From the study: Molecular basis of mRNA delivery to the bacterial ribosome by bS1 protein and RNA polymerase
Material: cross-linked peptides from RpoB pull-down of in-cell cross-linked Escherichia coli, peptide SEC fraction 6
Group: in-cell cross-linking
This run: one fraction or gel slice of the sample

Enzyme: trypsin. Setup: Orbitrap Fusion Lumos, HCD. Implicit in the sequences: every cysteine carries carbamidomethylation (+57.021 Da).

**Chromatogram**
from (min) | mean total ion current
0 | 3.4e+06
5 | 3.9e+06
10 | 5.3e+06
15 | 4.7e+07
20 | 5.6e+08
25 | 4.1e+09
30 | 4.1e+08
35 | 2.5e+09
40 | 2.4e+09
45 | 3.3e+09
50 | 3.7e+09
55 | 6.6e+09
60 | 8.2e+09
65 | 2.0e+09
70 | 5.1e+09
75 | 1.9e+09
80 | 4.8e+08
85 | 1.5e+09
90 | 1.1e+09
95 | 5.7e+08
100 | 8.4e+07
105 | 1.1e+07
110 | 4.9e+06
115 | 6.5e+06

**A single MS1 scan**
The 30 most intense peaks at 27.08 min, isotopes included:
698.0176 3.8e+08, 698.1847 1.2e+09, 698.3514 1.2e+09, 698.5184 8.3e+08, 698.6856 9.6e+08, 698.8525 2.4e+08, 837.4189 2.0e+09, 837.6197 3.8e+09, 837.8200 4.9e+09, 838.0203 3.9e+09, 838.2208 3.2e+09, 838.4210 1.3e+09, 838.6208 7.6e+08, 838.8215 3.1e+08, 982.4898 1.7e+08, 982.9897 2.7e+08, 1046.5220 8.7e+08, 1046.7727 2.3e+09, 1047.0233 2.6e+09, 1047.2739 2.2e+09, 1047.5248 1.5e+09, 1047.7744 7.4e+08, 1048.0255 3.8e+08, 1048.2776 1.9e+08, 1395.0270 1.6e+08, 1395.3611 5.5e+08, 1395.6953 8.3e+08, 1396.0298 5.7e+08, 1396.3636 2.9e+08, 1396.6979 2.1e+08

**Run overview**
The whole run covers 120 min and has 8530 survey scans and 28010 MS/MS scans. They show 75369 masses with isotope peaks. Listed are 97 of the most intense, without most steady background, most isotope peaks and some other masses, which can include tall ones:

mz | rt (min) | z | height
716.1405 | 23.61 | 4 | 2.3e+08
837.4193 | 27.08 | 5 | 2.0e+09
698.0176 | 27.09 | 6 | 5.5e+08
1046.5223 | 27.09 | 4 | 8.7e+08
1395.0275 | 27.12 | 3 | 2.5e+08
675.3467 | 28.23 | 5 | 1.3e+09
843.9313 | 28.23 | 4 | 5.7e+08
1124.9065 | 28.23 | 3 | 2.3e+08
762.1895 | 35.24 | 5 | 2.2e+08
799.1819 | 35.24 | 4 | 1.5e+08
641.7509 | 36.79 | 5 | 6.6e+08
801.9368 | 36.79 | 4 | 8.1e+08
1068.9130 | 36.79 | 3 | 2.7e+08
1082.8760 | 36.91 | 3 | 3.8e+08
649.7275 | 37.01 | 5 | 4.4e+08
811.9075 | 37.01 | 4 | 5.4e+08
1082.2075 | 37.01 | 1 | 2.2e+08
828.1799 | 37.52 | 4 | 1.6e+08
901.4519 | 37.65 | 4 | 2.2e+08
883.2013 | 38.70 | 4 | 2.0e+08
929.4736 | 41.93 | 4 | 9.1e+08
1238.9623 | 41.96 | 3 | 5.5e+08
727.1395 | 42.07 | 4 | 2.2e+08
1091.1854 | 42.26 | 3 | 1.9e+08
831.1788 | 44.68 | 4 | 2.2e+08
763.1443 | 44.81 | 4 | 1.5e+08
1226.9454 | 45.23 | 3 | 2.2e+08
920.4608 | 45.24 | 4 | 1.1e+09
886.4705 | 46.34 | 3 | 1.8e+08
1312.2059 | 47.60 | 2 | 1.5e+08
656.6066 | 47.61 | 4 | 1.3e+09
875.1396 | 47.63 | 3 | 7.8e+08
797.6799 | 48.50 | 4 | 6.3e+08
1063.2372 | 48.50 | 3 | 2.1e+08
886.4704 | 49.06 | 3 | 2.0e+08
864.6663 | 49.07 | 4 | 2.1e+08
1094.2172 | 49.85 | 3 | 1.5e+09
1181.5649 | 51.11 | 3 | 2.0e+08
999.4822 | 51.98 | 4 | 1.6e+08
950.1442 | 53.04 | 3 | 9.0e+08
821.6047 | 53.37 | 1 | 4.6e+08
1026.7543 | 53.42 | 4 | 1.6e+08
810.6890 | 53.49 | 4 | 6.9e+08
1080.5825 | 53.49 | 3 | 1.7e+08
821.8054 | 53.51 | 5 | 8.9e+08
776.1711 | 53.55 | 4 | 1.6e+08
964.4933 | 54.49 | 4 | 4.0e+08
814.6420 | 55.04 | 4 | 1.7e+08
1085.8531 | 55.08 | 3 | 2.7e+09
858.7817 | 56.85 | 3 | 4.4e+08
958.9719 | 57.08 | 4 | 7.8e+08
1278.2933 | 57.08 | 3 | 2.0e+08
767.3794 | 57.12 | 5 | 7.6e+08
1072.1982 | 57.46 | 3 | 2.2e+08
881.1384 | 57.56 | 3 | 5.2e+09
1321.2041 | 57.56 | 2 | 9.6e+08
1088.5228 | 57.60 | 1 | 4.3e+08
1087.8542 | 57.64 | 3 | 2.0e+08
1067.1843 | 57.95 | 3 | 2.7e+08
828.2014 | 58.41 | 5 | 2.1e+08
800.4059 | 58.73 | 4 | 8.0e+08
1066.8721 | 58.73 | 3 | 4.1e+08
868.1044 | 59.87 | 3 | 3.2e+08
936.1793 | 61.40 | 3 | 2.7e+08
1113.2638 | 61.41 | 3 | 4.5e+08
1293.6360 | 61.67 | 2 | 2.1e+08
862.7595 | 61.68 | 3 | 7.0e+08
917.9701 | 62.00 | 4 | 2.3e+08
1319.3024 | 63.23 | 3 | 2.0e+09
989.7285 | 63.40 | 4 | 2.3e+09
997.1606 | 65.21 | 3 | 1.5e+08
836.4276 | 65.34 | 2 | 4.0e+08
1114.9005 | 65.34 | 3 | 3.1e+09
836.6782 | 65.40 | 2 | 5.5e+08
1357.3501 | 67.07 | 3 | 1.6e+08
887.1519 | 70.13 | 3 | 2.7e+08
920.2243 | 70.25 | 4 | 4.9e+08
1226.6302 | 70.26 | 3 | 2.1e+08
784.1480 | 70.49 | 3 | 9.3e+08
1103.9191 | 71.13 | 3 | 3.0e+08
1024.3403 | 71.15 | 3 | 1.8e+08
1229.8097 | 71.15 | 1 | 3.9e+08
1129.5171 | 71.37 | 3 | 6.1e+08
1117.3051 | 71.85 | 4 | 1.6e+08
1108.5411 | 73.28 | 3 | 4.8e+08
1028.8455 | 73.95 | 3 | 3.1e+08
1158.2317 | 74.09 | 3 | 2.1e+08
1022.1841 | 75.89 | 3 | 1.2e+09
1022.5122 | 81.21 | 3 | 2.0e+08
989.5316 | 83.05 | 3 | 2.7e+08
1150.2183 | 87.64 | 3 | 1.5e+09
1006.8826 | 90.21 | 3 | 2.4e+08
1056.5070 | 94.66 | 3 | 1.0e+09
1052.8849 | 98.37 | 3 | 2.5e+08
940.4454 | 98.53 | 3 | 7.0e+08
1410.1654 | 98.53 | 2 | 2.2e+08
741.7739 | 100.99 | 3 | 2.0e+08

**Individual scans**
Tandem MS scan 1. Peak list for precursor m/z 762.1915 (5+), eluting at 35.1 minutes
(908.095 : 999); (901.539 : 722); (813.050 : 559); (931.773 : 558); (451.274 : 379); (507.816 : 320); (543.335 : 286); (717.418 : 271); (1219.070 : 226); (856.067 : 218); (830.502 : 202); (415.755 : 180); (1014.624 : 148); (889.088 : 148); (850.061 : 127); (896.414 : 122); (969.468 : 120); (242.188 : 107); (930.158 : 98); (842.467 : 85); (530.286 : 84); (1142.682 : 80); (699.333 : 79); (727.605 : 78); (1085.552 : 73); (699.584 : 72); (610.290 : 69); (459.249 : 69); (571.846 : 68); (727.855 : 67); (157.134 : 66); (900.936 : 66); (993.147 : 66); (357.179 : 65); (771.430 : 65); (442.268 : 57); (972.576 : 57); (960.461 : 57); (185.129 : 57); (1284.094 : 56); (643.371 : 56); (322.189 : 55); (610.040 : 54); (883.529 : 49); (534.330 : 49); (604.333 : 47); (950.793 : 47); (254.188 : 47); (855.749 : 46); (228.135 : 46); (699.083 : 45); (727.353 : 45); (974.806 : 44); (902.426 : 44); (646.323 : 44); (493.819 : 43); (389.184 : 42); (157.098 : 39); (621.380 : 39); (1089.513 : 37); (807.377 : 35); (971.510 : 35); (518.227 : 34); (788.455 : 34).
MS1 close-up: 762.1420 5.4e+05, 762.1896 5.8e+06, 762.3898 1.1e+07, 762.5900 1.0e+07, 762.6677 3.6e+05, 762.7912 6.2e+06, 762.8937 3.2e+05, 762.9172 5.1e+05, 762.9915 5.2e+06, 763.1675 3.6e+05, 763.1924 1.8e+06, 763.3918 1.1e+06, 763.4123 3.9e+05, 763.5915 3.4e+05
Peak identities: 322.189 is y_2 +FR; 459.249 is y_3 +H; 530.286 is y_4 +A; 643.371 is y_5 +L; 771.430 is y_6 +Q; 842.467 is y_7 +A; 971.510 is y_8 +E; 1085.552 is y_9 +N; 896.414 is y_15 2+; 960.461 is y_16 2+ +K; 1219.070 is y_20 2+; 813.050 is y_20 3+; 856.067 is y_21 3+ +E; 889.088 is y_22 3+ +V; 908.095 is y_23 3+ +G; 931.773 is y_24 3+ +A; 969.468 is y_25 3+ +I; 993.147 is y_26 3+ +A; 604.333 is b_6; 717.418 is b_7 +I; 830.502 is b_8 +L; 415.755 is b_8 2+; 901.539 is b_9 +A; 451.274 is b_9 2+; 1014.624 is b_10 +I; 507.816 is b_10 2+; 543.335 is b_11 2+ +A; 1142.682 is b_12 +G; 571.846 is b_12 2+; 621.380 is b_13 2+ +V; 883.529 is b_9-H2O; 442.268 is b_9-H2O 2+; 534.330 is b_11-H2O 2+; 157.098 is internal GV; 157.134 is internal LA-CO; 185.129 is internal LA; 228.135 is internal AGV; 357.179 is internal AGVE; 389.184 is internal PYQ; 518.227 is internal EPYQ; 646.323 is internal PYQEK
Top candidate: KTSSLSILAIAGVEPYQEKPGEEYMNEAQLAHFR
Assignment confidence: confident
Other possibilities: none close

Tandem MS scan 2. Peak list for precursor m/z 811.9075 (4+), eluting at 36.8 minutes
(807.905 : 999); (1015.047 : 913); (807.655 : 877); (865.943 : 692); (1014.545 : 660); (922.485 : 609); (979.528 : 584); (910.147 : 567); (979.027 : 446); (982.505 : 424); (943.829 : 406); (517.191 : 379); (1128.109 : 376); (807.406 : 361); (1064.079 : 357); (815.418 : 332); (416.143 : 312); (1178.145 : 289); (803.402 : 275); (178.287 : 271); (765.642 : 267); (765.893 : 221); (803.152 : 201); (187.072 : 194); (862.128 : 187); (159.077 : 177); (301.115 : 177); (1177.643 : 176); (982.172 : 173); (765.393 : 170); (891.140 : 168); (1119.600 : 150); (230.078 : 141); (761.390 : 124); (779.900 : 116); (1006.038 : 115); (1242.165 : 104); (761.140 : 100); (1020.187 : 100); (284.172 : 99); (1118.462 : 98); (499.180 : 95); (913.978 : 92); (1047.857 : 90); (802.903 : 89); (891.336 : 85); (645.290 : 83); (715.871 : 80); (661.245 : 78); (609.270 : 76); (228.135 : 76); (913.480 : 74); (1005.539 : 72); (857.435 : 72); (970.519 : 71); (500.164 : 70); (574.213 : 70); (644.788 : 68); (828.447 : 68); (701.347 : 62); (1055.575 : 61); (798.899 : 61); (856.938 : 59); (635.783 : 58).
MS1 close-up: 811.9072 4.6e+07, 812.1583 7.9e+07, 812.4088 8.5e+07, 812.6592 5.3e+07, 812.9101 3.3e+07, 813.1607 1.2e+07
Peak identities: 284.172 is y_2 +HK; 715.871 is y_12 2+; 779.900 is y_13 2+ +Q; 815.418 is y_14 2+ +A; 865.943 is y_15 2+ +T; 922.485 is y_16 2+ +L; 979.027 is y_17 2+ +L; 1014.545 is y_18 2+ +A; 1064.079 is y_19 2+ +V; 1128.109 is y_20 2+ +Q; 1177.643 is y_21 2+ +V; 1242.165 is y_22 2+ +E; 828.447 is y_22 3+; 862.128 is y_23 3+ +T; 891.140 is y_24 3+ +S; 910.147 is y_25 3+ +G; 943.829 is y_26 3+ +T; 982.172 is y_27 3+ +D; 1020.187 is y_28 3+ +N; 765.393 is y_28 4+; 187.072 is b_2 +DA; 301.115 is b_3 +N; 416.143 is b_4 +D; 517.191 is b_5 +T; 574.213 is b_6 +G; 661.245 is b_7 +S; 891.336 is b_9 +TE; 1118.462 is b_11 +VQ; 856.938 is y_15-H2O 2+; 857.435 is y_15-NH3 2+; 913.480 is y_16-H2O 2+; 913.978 is y_16-NH3 2+; 970.519 is y_17-NH3 2+; 1005.539 is y_18-H2O 2+; 1006.038 is y_18-NH3 2+; 1055.575 is y_19-NH3 2+; 1119.600 is y_20-NH3 2+; 499.180 is b_5-H2O; 500.164 is b_5-NH3; 159.077 is a_2; 807.406 is precursor-H2O 4+; 807.655 is precursor-NH3 4+; 228.135 is internal VQ; 230.078 is internal ND; 765.642 is y_28 4+ 13C; 765.893 is y_28 4+ 13C2; 807.905 is precursor-NH3 4+ 13C; 979.528 is y_17 2+ 13C; 982.505 is y_27 3+ 13C; 1015.047 is y_18 2+ 13C; 1178.145 is y_21 2+ 13C
Top candidate: DANDTGSTEVQVALLTAQINHLQGHFAEHK
Assignment confidence: confident
Other possibilities: none close

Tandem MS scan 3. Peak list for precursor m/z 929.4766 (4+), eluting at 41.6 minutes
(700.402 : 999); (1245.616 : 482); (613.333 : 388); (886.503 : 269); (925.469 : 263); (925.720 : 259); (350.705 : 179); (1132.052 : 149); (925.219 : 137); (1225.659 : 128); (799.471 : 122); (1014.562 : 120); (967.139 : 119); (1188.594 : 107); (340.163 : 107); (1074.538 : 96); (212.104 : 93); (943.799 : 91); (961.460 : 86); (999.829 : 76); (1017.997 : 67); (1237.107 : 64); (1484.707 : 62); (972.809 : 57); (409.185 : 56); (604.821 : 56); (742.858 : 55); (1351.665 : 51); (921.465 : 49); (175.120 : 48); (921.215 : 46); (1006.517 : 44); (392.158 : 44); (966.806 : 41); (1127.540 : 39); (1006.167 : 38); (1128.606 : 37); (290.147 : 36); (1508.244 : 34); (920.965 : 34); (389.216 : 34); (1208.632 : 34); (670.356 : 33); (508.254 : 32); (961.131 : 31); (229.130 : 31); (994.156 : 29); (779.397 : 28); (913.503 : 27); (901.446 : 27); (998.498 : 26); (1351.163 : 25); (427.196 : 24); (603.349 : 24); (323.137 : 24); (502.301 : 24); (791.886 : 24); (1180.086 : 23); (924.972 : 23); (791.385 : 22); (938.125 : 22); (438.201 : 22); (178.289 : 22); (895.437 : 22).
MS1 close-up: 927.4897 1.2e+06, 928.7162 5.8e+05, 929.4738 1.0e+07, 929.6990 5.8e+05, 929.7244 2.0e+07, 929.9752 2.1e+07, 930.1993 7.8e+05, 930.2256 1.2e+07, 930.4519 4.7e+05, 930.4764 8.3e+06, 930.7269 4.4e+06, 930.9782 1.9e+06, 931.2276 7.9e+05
Peak identities: 175.120 is y_1 +R; 290.147 is y_2 +D; 389.216 is y_3 +V; 502.301 is y_4 +L; 603.349 is y_5 +T; 700.402 is y_6 +P; 350.705 is y_6 2+; 799.471 is y_7 +V; 886.503 is y_8 +S; 1014.562 is y_9 +Q; 1128.606 is y_10 +N; 1225.659 is y_11 +P; 613.333 is y_11 2+; 670.356 is y_12 2+ +N; 998.498 is b_9; 1127.540 is b_10 +E; 1484.707 is b_13 +KDN; 742.858 is b_13 2+; 791.385 is b_14 2+ +P; 961.460 is b_17 2+ +PQD; 1017.997 is b_18 2+ +L; 1074.538 is b_19 2+ +I; 1132.052 is b_20 2+ +D; 1188.594 is b_21 2+ +L; 1245.616 is b_22 2+ +N; 1351.163 is b_24 2+ +PN; 943.799 is b_25 3+ +Q; 972.809 is b_26 3+ +S; 1508.244 is b_27 2+ +V; 1208.632 is y_11-NH3; 604.821 is y_11-NH3 2+; 1180.086 is b_21-NH3 2+; 1237.107 is b_22-NH3 2+; 924.972 is precursor-H2O 4+; 925.219 is precursor-NH3 4+; 212.104 is internal NP; 340.163 is internal PNQ; 427.196 is internal PNQS; 438.201 is internal PPQD; 791.886 is b_14 2+ 13C; 925.469 is precursor-NH3 4+ 13C; 925.720 is precursor-NH3 4+ 13C2; 1351.665 is b_24 2+ 13C
Top candidate: GVSFEIEHVEKDNPPQDLIDLNPNQSVPTLVDR
Assignment confidence: confident
Other possibilities: none close

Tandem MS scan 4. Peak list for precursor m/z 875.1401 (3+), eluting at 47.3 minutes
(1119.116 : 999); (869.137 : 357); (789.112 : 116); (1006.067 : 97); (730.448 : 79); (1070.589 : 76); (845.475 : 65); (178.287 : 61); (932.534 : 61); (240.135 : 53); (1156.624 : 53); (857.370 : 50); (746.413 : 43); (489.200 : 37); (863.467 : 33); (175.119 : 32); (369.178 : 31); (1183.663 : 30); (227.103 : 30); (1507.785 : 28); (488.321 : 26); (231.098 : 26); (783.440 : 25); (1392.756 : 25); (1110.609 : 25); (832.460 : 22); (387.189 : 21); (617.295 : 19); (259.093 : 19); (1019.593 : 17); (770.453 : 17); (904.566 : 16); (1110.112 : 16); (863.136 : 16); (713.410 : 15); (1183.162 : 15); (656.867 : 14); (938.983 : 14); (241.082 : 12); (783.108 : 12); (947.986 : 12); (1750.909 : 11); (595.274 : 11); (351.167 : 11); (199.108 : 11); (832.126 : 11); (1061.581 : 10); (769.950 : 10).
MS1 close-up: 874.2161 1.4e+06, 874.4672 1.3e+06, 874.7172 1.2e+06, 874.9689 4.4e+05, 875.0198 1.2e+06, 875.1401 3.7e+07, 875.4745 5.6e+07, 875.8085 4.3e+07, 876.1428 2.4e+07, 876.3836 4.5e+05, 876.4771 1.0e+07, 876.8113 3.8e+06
Peak identities: 175.119 is y_1 +R; 488.321 is y_4 +LTV; 730.448 is y_6 +LE; 845.475 is y_7 +D; 1156.624 is y_10 +PVD; 656.867 is y_11 2+ +R; 713.410 is y_12 2+ +L; 769.950 is y_13 2+ +L; 932.534 is y_16 2+ +DPI; 1006.067 is y_17 2+ +F; 1070.589 is y_18 2+ +E; 1119.116 is y_19 2+ +P; 746.413 is y_19 3+; 1183.162 is y_20 2+ +K; 789.112 is y_20 3+; 832.126 is y_21 3+ +E; 259.093 is b_2 +EE; 387.189 is b_3 +K; 832.460 is b_14 2+; 1061.581 is y_18-H2O 2+; 1110.112 is y_19-H2O 2+; 1110.609 is y_19-NH3 2+; 241.082 is b_2-H2O; 369.178 is b_3-H2O; 595.274 is b_5-H2O; 857.370 is b_7-H2O; 231.098 is a_2; 869.137 is precursor-H2O 3+; 199.108 is internal PE-CO; 227.103 is internal PE; 489.200 is internal PEFD; 770.453 is y_13 2+ 13C; 1183.663 is y_20 2+ 13C
Top candidate: EEKPEFDPILLRPVDDLELTVR
Assignment confidence: confident
Other possibilities: none close

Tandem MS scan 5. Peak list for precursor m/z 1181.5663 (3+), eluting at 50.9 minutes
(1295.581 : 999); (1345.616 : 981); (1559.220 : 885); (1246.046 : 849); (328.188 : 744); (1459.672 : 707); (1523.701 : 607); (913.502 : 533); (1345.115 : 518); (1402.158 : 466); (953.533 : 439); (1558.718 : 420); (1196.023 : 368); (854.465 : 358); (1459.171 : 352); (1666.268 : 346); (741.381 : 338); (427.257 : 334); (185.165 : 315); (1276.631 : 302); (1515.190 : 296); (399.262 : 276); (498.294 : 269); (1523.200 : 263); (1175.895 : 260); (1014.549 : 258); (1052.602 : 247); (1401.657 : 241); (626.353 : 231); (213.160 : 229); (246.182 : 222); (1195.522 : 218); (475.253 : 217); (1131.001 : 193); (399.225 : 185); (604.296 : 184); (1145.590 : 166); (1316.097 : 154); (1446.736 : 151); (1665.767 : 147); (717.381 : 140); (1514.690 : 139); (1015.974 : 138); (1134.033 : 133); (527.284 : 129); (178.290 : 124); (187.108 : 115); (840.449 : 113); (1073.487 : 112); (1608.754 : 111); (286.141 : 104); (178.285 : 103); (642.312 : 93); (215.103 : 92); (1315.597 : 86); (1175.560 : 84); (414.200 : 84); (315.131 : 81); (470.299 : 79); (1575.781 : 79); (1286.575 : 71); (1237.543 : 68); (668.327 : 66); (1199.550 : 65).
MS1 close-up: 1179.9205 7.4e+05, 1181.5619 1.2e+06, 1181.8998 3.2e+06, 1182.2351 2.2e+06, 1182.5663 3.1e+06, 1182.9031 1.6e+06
Peak identities: 246.182 is y_2 +VK; 475.253 is y_5 +GGD; 604.296 is y_6 +E; 717.381 is y_7 +I; 913.502 is y_9 +PV; 1014.549 is y_10 +T; 1145.590 is y_11 +M; 1276.631 is y_12 +M; 1446.736 is y_14 +GI; 1575.781 is y_15 +E; 1015.974 is y_19 2+; 1073.487 is y_20 2+ +D; 1131.001 is y_21 2+ +D; 1195.522 is y_22 2+ +E; 1246.046 is y_23 2+ +T; 1295.581 is y_24 2+ +V; 1345.115 is y_25 2+ +V; 1401.657 is y_26 2+ +L; 1459.171 is y_27 2+ +D; 1523.200 is y_28 2+ +Q; 1558.718 is y_29 2+ +A; 1665.767 is y_31 2+ +DV; 213.160 is b_2 +LV; 328.188 is b_3 +D; 427.257 is b_4 +V; 498.294 is b_5 +A; 626.353 is b_6 +Q; 741.381 is b_7 +D; 854.465 is b_8 +L; 953.533 is b_9 +V; 1052.602 is b_10 +V; 1134.033 is b_21 2+; 1199.550 is b_22 2+ +M; 1315.597 is b_24 2+ +MT; 1237.543 is y_23-NH3 2+; 1286.575 is y_24-H2O 2+; 1514.690 is y_28-NH3 2+; 185.165 is a_2; 399.262 is a_4; 470.299 is a_5; 1175.560 is precursor-H2O 3+; 1175.895 is precursor-NH3 3+; 187.108 is internal VD-CO; 215.103 is internal VD; 286.141 is internal DVA; 315.131 is internal AQD; 399.225 is internal VIEG; 414.200 is internal DVAQ; 1196.023 is y_22 2+ 13C; 1316.097 is b_24 2+ 13C; 1345.616 is y_25 2+ 13C; 1402.158 is y_26 2+ 13C; 1459.672 is y_27 2+ 13C; 1515.190 is y_28-NH3 2+ 13C; 1523.701 is y_28 2+ 13C; 1559.220 is y_29 2+ 13C; 1666.268 is y_31 2+ 13C
Top candidate: LVDVAQDLVVTEDDCGTHEGIMMTPVIEGGDVK
Assignment confidence: confident
Other possibilities: none close

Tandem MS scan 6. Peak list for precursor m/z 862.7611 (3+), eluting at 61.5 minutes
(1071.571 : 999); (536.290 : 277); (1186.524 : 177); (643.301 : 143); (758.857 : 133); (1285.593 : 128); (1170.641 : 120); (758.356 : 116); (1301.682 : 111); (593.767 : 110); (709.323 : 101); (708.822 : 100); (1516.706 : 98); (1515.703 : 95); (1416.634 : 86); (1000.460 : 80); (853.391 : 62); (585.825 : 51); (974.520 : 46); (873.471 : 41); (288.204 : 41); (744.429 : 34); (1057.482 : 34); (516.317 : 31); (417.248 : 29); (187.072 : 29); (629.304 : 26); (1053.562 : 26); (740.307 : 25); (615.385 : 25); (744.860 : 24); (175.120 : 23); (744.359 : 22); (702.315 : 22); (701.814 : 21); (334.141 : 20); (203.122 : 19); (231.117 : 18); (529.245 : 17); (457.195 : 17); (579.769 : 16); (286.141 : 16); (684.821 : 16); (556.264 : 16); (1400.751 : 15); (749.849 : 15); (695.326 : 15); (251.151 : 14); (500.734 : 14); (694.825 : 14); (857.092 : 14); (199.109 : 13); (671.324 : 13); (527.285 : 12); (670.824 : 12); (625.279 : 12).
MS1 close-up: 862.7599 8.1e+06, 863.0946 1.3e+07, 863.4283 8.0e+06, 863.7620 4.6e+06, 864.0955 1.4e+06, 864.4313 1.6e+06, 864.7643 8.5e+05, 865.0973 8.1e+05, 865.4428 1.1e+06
Peak identities: 175.120 is y_1 +R; 288.204 is y_2 +I; 417.248 is y_3 +E; 516.317 is y_4 +V; 615.385 is y_5 +V; 744.429 is y_6 +E; 873.471 is y_7 +E; 974.520 is y_8 +T; 1071.571 is y_9 +P; 536.290 is y_9 2+; 1170.641 is y_10 +V; 585.825 is y_10 2+; 1301.682 is y_11 +M; 1400.751 is y_12 +V; 251.151 is b_2 +LH; 625.279 is b_5 +NME; 740.307 is b_6 +D; 853.391 is b_7 +L; 1000.460 is b_8 +F; 500.734 is b_8 2+; 1057.482 is b_9 +G; 529.245 is b_9 2+; 1186.524 is b_10 +E; 593.767 is b_10 2+; 1285.593 is b_11 +V; 643.301 is b_11 2+; 1416.634 is b_12 +M; 708.822 is b_12 2+; 1515.703 is b_13 +V; 758.356 is b_13 2+; 1053.562 is y_9-H2O; 527.285 is y_9-H2O 2+; 749.849 is b_13-NH3 2+; 857.092 is precursor-NH3 3+; 187.072 is internal GE; 199.109 is internal PT; 203.122 is internal VM-CO; 231.117 is internal VM; 286.141 is internal GEV; 334.141 is internal FGE; 457.195 is internal PTEE; 556.264 is internal PTEEV; 709.323 is b_12 2+ 13C; 758.857 is b_13 2+ 13C; 1516.706 is b_13 13C
Top candidate: LHNMEDLFGEVMVPTEEVVEIR
Assignment confidence: confident
Other possibilities: none close

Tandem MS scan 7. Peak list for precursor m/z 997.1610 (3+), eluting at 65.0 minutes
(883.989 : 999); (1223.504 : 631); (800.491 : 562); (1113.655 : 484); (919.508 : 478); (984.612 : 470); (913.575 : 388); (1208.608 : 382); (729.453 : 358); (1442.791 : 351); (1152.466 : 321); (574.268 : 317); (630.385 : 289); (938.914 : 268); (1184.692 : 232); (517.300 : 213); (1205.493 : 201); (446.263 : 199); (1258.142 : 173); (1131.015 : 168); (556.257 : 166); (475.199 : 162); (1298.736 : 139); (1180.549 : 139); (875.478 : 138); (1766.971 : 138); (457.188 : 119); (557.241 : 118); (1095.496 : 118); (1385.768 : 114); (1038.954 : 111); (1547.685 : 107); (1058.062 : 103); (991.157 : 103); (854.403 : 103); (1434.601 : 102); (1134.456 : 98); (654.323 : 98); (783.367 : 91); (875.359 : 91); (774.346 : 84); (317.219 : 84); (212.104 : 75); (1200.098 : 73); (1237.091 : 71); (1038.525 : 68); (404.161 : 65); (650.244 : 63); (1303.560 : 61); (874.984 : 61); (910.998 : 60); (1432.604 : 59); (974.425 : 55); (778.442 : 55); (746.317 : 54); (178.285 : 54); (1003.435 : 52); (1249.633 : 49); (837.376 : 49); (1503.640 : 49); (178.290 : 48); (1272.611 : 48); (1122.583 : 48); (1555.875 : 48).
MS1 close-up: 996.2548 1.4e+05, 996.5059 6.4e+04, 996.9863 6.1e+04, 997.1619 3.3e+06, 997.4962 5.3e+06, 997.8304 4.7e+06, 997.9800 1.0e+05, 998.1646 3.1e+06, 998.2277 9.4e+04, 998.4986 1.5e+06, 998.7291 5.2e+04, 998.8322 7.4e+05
Peak identities: 317.219 is y_3 +AVK; 446.263 is y_4 +E; 517.300 is y_5 +A; 630.385 is y_6 +I; 729.453 is y_7 +V; 800.491 is y_8 +A; 913.575 is y_9 +L; 984.612 is y_10 +A; 1113.655 is y_11 +E; 1184.692 is y_12 +A; 1298.736 is y_13 +N; 1385.768 is y_14 +S; 1442.791 is y_15 +G; 1555.875 is y_16 +L; 778.442 is y_16 2+; 1766.971 is y_18 +PN; 883.989 is y_18 2+; 919.508 is y_19 2+ +A; 1058.062 is y_22 2+ +GGY; 1122.583 is y_23 2+ +E; 1208.608 is y_25 2+ +GD; 1258.142 is y_26 2+ +V; 404.161 is b_4; 475.199 is b_5 +A; 574.268 is b_6 +V; 746.317 is b_8 +GD; 875.359 is b_9 +E; 1152.466 is b_12 +GGY; 1223.504 is b_13 +A; 1434.601 is b_15 +PN; 1547.685 is b_16 +L; 874.984 is y_18-H2O 2+; 875.478 is y_18-NH3 2+; 910.998 is y_19-NH3 2+; 1200.098 is y_25-NH3 2+; 1249.633 is y_26-NH3 2+; 457.188 is b_5-H2O; 556.257 is b_6-H2O; 557.241 is b_6-NH3; 1134.456 is b_12-H2O; 1205.493 is b_13-H2O; 991.157 is precursor-H2O 3+; 212.104 is internal PN
Top candidate: GMNTAVGDEGGYAPNLGSNAEALAVIAEAVK
Assignment confidence: confident
Other possibilities: none close

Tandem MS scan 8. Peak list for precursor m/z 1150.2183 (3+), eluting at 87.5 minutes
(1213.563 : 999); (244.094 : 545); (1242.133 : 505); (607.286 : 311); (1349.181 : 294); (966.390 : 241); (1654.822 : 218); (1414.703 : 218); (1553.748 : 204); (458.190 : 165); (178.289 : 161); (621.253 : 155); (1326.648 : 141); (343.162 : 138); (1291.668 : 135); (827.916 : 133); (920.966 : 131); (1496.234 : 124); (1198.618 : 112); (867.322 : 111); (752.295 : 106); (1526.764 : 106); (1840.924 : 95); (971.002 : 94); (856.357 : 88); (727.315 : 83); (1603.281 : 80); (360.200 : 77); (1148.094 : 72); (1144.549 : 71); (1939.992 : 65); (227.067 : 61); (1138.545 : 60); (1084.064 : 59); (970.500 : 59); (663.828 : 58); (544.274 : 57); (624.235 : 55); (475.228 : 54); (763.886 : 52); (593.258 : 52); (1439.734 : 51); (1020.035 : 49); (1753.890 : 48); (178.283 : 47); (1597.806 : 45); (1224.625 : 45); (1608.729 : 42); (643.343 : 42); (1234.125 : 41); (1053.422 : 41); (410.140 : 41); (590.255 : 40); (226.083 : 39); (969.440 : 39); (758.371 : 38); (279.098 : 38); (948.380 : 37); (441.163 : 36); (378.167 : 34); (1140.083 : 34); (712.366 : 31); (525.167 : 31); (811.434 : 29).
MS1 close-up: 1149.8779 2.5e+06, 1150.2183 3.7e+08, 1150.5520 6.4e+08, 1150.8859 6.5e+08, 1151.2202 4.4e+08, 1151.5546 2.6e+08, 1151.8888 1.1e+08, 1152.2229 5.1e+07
Peak identities: 360.200 is y_3 +ANR; 475.228 is y_4 +D; 590.255 is y_5 +D; 727.315 is y_6 +H; 856.357 is y_7 +E; 969.440 is y_8 +L; 1213.563 is y_10 +PF; 607.286 is y_10 2+; 1326.648 is y_11 +I; 663.828 is y_11 2+; 1439.734 is y_12 +L; 1526.764 is y_13 +S; 763.886 is y_13 2+; 1597.806 is y_14 +A; 1654.822 is y_15 +G; 827.916 is y_15 2+; 1753.890 is y_16 +V; 1840.924 is y_17 +S; 920.966 is y_17 2+; 1939.992 is y_18 +V; 970.500 is y_18 2+; 1020.035 is y_19 2+ +V; 1084.064 is y_20 2+ +Q; 1148.094 is y_21 2+ +Q; 1198.618 is y_22 2+ +T; 1242.133 is y_23 2+ +S; 1291.668 is y_24 2+ +V; 1349.181 is y_25 2+ +D; 1414.703 is y_26 2+ +M; 1496.234 is y_27 2+ +Y; 1553.748 is y_28 2+ +D; 1603.281 is y_29 2+ +V; 244.094 is b_2 +DQ; 343.162 is b_3 +V; 458.190 is b_4 +D; 621.253 is b_5 +Y; 752.295 is b_6 +M; 867.322 is b_7 +D; 966.390 is b_8 +V; 1053.422 is b_9 +S; 1608.729 is b_14; 226.083 is b_2-H2O; 227.067 is b_2-NH3; 441.163 is b_4-NH3; 948.380 is b_8-H2O; 593.258 is a_5; 1144.549 is precursor-NH3 3+; 279.098 is internal DY; 378.167 is internal VDY; 410.140 is internal DYM; 525.167 is internal DYMD; 971.002 is y_18 2+ 13C
Top candidate: DQVDYMDVSTQQVVSVGASLIPFLEHDDANR
Assignment confidence: confident
Other possibilities: none close

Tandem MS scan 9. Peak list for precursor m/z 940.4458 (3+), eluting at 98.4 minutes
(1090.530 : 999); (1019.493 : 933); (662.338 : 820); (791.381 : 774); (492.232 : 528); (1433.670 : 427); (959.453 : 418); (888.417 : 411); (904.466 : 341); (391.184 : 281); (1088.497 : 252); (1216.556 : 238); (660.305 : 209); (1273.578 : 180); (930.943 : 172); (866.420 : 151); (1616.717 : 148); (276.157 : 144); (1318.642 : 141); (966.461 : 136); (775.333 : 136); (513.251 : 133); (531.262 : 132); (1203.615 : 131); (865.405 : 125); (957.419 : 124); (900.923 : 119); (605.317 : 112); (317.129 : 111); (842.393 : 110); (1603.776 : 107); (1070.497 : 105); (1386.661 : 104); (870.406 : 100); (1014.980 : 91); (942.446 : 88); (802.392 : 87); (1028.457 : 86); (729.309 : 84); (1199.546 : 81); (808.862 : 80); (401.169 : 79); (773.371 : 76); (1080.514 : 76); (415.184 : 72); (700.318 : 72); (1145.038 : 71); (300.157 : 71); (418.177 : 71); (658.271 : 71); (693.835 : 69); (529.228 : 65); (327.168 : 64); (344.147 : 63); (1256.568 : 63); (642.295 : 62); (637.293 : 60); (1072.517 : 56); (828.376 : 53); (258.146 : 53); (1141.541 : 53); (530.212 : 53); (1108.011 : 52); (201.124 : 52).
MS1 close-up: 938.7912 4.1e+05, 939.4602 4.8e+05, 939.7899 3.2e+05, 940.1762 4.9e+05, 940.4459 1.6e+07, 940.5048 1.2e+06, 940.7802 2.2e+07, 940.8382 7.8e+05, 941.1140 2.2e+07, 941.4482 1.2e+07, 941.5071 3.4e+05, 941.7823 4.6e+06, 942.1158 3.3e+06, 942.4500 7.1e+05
Peak identities: 276.157 is y_2 +EK; 391.184 is y_3 +D; 492.232 is y_4 +T; 605.317 is y_5 +L; 662.338 is y_6 +G; 791.381 is y_7 +E; 904.466 is y_8 +I; 1019.493 is y_9 +D; 1090.530 is y_10 +A; 1203.615 is y_11 +L; 1318.642 is y_12 +D; 1433.670 is y_13 +D; 1603.776 is y_15 +GI; 802.392 is y_15 2+; 866.420 is y_16 2+ +Q; 930.943 is y_17 2+ +E; 966.461 is y_18 2+ +A; 1080.514 is y_20 2+ +DL; 1145.038 is y_21 2+ +E; 317.129 is b_3 +GVC; 418.177 is b_4 +T; 531.262 is b_5 +L; 660.305 is b_6 +E; 775.333 is b_7 +D; 888.417 is b_8 +L; 959.453 is b_9 +A; 1088.497 is b_10 +E; 1216.556 is b_11 +Q; 1273.578 is b_12 +G; 1386.661 is b_13 +I; 1616.717 is b_15 +DD; 258.146 is y_2-H2O; 773.371 is y_7-H2O; 1072.517 is y_10-H2O; 513.251 is b_5-H2O; 642.295 is b_6-H2O; 870.406 is b_8-H2O; 300.157 is internal DLA; 344.147 is internal IDD; 401.169 is internal GIDD; 415.184 is internal DDLA
Top candidate: GVCTLEDLAEQGIDDLADIEGLTDEK
Assignment confidence: confident
Other possibilities: none close

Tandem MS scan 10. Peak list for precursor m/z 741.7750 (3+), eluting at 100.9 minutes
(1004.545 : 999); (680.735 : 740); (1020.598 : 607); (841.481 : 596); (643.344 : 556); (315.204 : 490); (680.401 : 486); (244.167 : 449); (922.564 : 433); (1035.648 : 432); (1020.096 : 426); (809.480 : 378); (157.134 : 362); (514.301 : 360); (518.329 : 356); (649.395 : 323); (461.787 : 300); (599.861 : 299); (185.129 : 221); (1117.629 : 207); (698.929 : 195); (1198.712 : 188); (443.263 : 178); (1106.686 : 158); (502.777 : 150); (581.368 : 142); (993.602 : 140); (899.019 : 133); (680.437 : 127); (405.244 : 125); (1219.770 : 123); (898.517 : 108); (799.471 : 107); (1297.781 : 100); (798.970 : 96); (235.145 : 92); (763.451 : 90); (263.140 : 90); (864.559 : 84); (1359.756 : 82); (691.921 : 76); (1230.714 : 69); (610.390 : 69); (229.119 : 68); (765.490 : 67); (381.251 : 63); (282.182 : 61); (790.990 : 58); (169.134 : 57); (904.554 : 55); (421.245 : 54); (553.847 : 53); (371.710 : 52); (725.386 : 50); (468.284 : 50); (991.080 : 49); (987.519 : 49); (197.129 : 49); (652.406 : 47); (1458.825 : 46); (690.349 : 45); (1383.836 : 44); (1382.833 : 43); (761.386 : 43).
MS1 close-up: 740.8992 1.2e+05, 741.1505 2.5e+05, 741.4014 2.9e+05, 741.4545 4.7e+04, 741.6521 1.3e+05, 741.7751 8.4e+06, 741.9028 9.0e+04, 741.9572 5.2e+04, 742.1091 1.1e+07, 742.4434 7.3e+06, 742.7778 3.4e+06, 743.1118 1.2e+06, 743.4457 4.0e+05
Peak identities: 244.167 is y_2 +PK; 315.204 is y_3 +A; 443.263 is y_4 +Q; 514.301 is y_5 +A; 643.344 is y_6 +E; 371.710 is y_7 2+ +V; 841.481 is y_8 +V; 421.245 is y_8 2+; 1004.545 is y_9 +Y; 502.777 is y_9 2+; 1117.629 is y_10 +I; 1230.714 is y_11 +L; 1359.756 is y_12 +E; 1458.825 is y_13 +V; 1020.096 is y_19 2+; 680.401 is y_19 3+; 185.129 is b_2 +AL; 282.182 is b_3 +P; 381.251 is b_4 +V; 652.406 is b_7 +GTL; 765.490 is b_8 +L; 864.559 is b_9 +V; 993.602 is b_10 +E; 1106.686 is b_11 +L; 1219.770 is b_12 +I; 1382.833 is b_13 +Y; 725.386 is y_7-NH3; 987.519 is y_9-NH3; 157.134 is a_2; 169.134 is internal PV-CO; 197.129 is internal PV; 229.119 is internal VE; 235.145 is internal YV-CO; 263.140 is internal YV; 468.284 is internal PVGTL; 581.368 is internal PVGTLL; 680.735 is y_19 3+ 13C; 1020.598 is y_19 2+ 13C; 1383.836 is b_13 13C
Top candidate: ALPVGTLLVELIYVVEAQAPK
Assignment confidence: confident
Other possibilities: none close

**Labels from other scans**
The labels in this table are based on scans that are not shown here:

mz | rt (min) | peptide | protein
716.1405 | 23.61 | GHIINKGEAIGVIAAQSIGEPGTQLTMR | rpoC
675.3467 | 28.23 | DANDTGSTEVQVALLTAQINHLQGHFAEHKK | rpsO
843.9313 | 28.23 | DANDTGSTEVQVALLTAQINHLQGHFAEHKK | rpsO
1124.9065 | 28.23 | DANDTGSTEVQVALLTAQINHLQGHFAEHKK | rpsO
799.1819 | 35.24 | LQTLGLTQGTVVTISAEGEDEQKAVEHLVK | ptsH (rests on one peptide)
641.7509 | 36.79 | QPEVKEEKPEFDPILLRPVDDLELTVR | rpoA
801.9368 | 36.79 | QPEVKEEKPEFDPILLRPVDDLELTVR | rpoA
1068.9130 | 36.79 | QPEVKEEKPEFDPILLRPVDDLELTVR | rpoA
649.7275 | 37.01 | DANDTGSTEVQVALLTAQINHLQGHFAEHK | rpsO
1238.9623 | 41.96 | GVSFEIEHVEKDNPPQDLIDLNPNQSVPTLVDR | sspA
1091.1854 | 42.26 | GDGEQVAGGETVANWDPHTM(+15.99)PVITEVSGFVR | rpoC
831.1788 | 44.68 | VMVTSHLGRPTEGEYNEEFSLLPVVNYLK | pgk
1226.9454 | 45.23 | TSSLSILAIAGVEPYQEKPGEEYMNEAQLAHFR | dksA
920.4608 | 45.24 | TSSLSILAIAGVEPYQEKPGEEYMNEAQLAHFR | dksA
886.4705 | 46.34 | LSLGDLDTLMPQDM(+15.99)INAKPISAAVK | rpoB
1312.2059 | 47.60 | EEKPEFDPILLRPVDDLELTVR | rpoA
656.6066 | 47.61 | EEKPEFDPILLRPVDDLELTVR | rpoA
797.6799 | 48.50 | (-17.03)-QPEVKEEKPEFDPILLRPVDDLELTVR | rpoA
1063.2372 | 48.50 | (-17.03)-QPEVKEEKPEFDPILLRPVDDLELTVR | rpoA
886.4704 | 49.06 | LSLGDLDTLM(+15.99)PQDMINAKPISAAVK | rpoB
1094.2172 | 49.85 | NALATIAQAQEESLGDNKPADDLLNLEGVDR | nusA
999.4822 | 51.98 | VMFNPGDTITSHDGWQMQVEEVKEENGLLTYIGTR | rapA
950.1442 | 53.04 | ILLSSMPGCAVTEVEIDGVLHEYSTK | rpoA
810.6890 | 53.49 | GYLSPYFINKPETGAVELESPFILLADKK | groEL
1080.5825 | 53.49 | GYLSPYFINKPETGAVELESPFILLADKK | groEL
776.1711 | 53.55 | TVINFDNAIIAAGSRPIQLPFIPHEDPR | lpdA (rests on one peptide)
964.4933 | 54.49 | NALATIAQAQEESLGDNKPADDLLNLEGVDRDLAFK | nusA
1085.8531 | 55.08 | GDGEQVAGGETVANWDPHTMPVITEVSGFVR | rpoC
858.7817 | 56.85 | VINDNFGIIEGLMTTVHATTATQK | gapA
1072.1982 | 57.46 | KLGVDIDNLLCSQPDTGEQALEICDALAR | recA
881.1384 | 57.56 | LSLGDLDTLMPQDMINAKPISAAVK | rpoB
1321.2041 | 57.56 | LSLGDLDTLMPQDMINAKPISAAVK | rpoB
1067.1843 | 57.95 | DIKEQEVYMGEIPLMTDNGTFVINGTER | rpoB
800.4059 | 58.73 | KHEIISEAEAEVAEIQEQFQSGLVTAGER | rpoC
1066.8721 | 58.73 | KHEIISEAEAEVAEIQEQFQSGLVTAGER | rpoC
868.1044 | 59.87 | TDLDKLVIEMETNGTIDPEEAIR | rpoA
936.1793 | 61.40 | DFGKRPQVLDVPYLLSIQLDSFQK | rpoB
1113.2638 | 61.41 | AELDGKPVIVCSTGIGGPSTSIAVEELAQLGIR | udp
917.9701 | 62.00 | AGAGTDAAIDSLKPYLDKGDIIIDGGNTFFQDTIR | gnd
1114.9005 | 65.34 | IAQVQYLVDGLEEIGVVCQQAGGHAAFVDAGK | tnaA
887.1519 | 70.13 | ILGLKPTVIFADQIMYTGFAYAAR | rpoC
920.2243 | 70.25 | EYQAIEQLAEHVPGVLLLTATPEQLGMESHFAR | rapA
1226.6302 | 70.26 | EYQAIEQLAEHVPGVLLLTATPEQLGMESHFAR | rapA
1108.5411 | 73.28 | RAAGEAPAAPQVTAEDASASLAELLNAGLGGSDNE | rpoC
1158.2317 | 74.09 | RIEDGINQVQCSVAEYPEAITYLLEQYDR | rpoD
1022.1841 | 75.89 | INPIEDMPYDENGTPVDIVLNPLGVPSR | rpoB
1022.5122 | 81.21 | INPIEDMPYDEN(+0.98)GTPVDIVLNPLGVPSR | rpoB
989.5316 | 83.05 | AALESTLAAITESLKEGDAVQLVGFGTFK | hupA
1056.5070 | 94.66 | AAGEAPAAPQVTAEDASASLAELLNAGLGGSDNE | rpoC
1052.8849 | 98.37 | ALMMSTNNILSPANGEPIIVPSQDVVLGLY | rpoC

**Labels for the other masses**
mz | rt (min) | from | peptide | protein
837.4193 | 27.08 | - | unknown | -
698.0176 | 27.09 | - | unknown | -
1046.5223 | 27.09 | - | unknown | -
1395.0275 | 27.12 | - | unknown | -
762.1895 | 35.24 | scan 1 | KTSSLSILAIAGVEPYQEKPGEEYMNEAQLAHFR | dksA
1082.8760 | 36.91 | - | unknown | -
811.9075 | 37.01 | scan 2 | DANDTGSTEVQVALLTAQINHLQGHFAEHK | rpsO
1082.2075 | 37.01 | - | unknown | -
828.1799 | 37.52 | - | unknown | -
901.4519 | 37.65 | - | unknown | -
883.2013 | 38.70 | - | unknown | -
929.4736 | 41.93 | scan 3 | GVSFEIEHVEKDNPPQDLIDLNPNQSVPTLVDR | sspA
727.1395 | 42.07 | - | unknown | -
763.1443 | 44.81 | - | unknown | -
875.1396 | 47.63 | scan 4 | EEKPEFDPILLRPVDDLELTVR | rpoA
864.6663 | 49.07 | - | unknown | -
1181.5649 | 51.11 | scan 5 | LVDVAQDLVVTEDDCGTHEGIMMTPVIEGGDVK | rpoC
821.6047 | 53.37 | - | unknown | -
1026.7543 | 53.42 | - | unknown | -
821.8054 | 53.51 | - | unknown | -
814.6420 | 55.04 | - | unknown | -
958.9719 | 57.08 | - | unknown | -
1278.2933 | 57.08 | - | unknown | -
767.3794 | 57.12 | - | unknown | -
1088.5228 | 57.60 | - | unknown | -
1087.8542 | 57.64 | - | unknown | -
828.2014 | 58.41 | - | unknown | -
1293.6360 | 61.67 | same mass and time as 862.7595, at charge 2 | LHNMEDLFGEVMVPTEEVVEIR | nusG
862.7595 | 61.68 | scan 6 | LHNMEDLFGEVMVPTEEVVEIR | nusG
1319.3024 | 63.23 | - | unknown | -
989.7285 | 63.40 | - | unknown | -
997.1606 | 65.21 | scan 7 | GMNTAVGDEGGYAPNLGSNAEALAVIAEAVK | eno
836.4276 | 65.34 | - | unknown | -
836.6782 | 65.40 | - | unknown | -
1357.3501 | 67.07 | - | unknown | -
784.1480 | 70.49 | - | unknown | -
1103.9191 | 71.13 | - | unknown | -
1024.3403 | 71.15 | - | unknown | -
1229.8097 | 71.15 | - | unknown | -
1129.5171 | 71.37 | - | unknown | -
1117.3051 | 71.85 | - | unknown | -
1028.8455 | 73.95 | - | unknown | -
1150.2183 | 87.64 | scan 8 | DQVDYMDVSTQQVVSVGASLIPFLEHDDANR | rpoB
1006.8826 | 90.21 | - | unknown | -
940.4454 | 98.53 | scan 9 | GVCTLEDLAEQGIDDLADIEGLTDEK | nusA
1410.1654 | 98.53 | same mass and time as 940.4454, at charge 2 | GVCTLEDLAEQGIDDLADIEGLTDEK | nusA
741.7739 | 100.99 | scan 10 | ALPVGTLLVELIYVVEAQAPK | rapA

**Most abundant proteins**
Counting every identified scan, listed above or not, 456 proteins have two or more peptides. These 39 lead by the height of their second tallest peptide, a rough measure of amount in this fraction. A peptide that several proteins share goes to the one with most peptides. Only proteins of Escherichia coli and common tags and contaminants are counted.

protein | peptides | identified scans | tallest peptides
DNA-directed RNA polymerase subunit beta' (rpoC, P0A8T8) | 52 | 633 | 2.8e+09 2.7e+09 1.0e+09
DNA-directed RNA polymerase subunit beta (rpoB, P0A8V4) | 42 | 478 | 5.2e+09 1.5e+09 1.2e+09
DNA-directed RNA polymerase subunit alpha (rpoA, P0A7Z6) | 12 | 242 | 1.3e+09 9.0e+08 8.1e+08
Transcription termination/antitermination protein NusA (nusA, P0AFF8) | 11 | 46 | 1.5e+09 7.0e+08 4.0e+08
Small ribosomal subunit protein uS15 (rpsO, Q8X9M2) | 21 | 107 | 8.3e+08 5.4e+08 2.6e+07
RNA polymerase-binding transcription factor DksA (dksA, P0ABS3) | 16 | 81 | 2.2e+08 2.2e+08 4.8e+07
RNA polymerase-associated protein RapA (rapA, P60241) | 21 | 124 | 4.9e+08 2.0e+08 1.6e+08
Uridine phosphorylase (udp, P12758) | 7 | 54 | 4.5e+08 1.2e+08 8.7e+06
Chaperonin GroEL (groEL, P0A6F7) | 15 | 168 | 6.9e+08 8.8e+07 3.5e+07
Maltodextrin phosphorylase (malP, P00490) | 5 | 13 | 2.0e+08 5.4e+07 3.2e+07
Transcription termination/antitermination protein NusG (nusG, P0AFG1) | 3 | 28 | 7.0e+08 4.6e+07 0
Malate dehydrogenase (mdh, P61891) | 5 | 9 | 6.5e+07 4.5e+07 5.7e+06
Translation initiation factor IF-2 (infB, P0A706) | 13 | 87 | 4.7e+07 4.0e+07 3.4e+07
6-phosphogluconate dehydrogenase, decarboxylating (gnd, P00350) | 7 | 30 | 2.3e+08 3.9e+07 1.3e+07
RNA polymerase sigma factor RpoD (rpoD, P00579) | 10 | 51 | 2.1e+08 3.8e+07 3.8e+07
Glyceraldehyde-3-phosphate dehydrogenase A (gapA, P0A9B4) | 8 | 61 | 4.4e+08 3.5e+07 7.5e+06
Bifunctional aldehyde-alcohol dehydrogenase AdhE (adhE, P0A9Q8) | 12 | 34 | 3.4e+07 3.2e+07 1.5e+07
Elongation factor Tu (tufA, P0A6N3) | 5 | 91 | 3.9e+07 2.5e+07 5.9e+05
Transketolase 1 (tktA, P27302) | 10 | 50 | 3.4e+07 2.5e+07 2.2e+06
Stringent starvation protein A (sspA, P0ACA5) | 3 | 24 | 9.1e+08 2.4e+07 6.0e+05
Pyruvate dehydrogenase E1 component (aceE, P0AFG9) | 10 | 38 | 3.7e+07 2.3e+07 1.9e+07
Hydrogenase-2 large chain (hybC, P0ACE1) | 6 | 15 | 2.8e+07 2.3e+07 1.2e+07
Acetate kinase (ackA, P0A6A5) | 9 | 36 | 2.6e+07 2.2e+07 1.6e+07
Small ribosomal subunit protein bS1 (rpsA, P0AG69) | 8 | 73 | 6.2e+07 2.1e+07 1.3e+07
Enolase (eno, P0A6Q1) | 6 | 30 | 1.5e+08 2.1e+07 4.2e+06
DNA-binding protein HU-alpha (hupA, P0ACF2) | 3 | 12 | 2.7e+08 2.0e+07 8.3e+04
Galactokinase (galK, P0A6T4) | 5 | 17 | 7.3e+07 1.9e+07 7.5e+06
Aconitate hydratase B (acnB, P36683) | 7 | 10 | 2.3e+07 1.9e+07 1.8e+07
RNA polymerase sigma factor RpoS (rpoS, P13445) | 4 | 28 | 5.6e+07 1.8e+07 6.7e+06
Chaperone protein DnaK (dnaK, P0A6Z0) | 14 | 25 | 2.0e+07 1.8e+07 9.0e+06
Glycerol kinase (glpK, P0A6F4) | 4 | 9 | 3.0e+07 1.7e+07 6.1e+06
Peptide chain release factor 3 (prfC, P0A7I6) | 3 | 9 | 1.9e+07 1.7e+07 1.4e+06
Tryptophanase (tnaA, Q8XB34) | 8 | 87 | 3.1e+09 1.6e+07 1.4e+07
Phosphoglycerate kinase (pgk, Q8XD03) | 9 | 39 | 2.2e+08 1.6e+07 1.3e+07
Glutamine synthetase (glnA, P0A9C7) | 8 | 32 | 5.9e+07 1.6e+07 3.5e+06
NADP-dependent malic enzyme (maeB, P76558) | 7 | 18 | 3.2e+07 1.6e+07 6.1e+06
2-dehydro-3-deoxyphosphooctonate aldolase (kdsA, Q8XDE7) | 4 | 8 | 7.9e+07 1.6e+07 1.9e+05
Phosphoenolpyruvate-protein phosphotransferase (ptsI, P08839) | 9 | 35 | 4.6e+07 1.5e+07 8.5e+06
ATP-dependent Clp protease ATP-binding subunit ClpX (clpX, P0A6H3) | 7 | 27 | 2.1e+07 1.5e+07 1.1e+06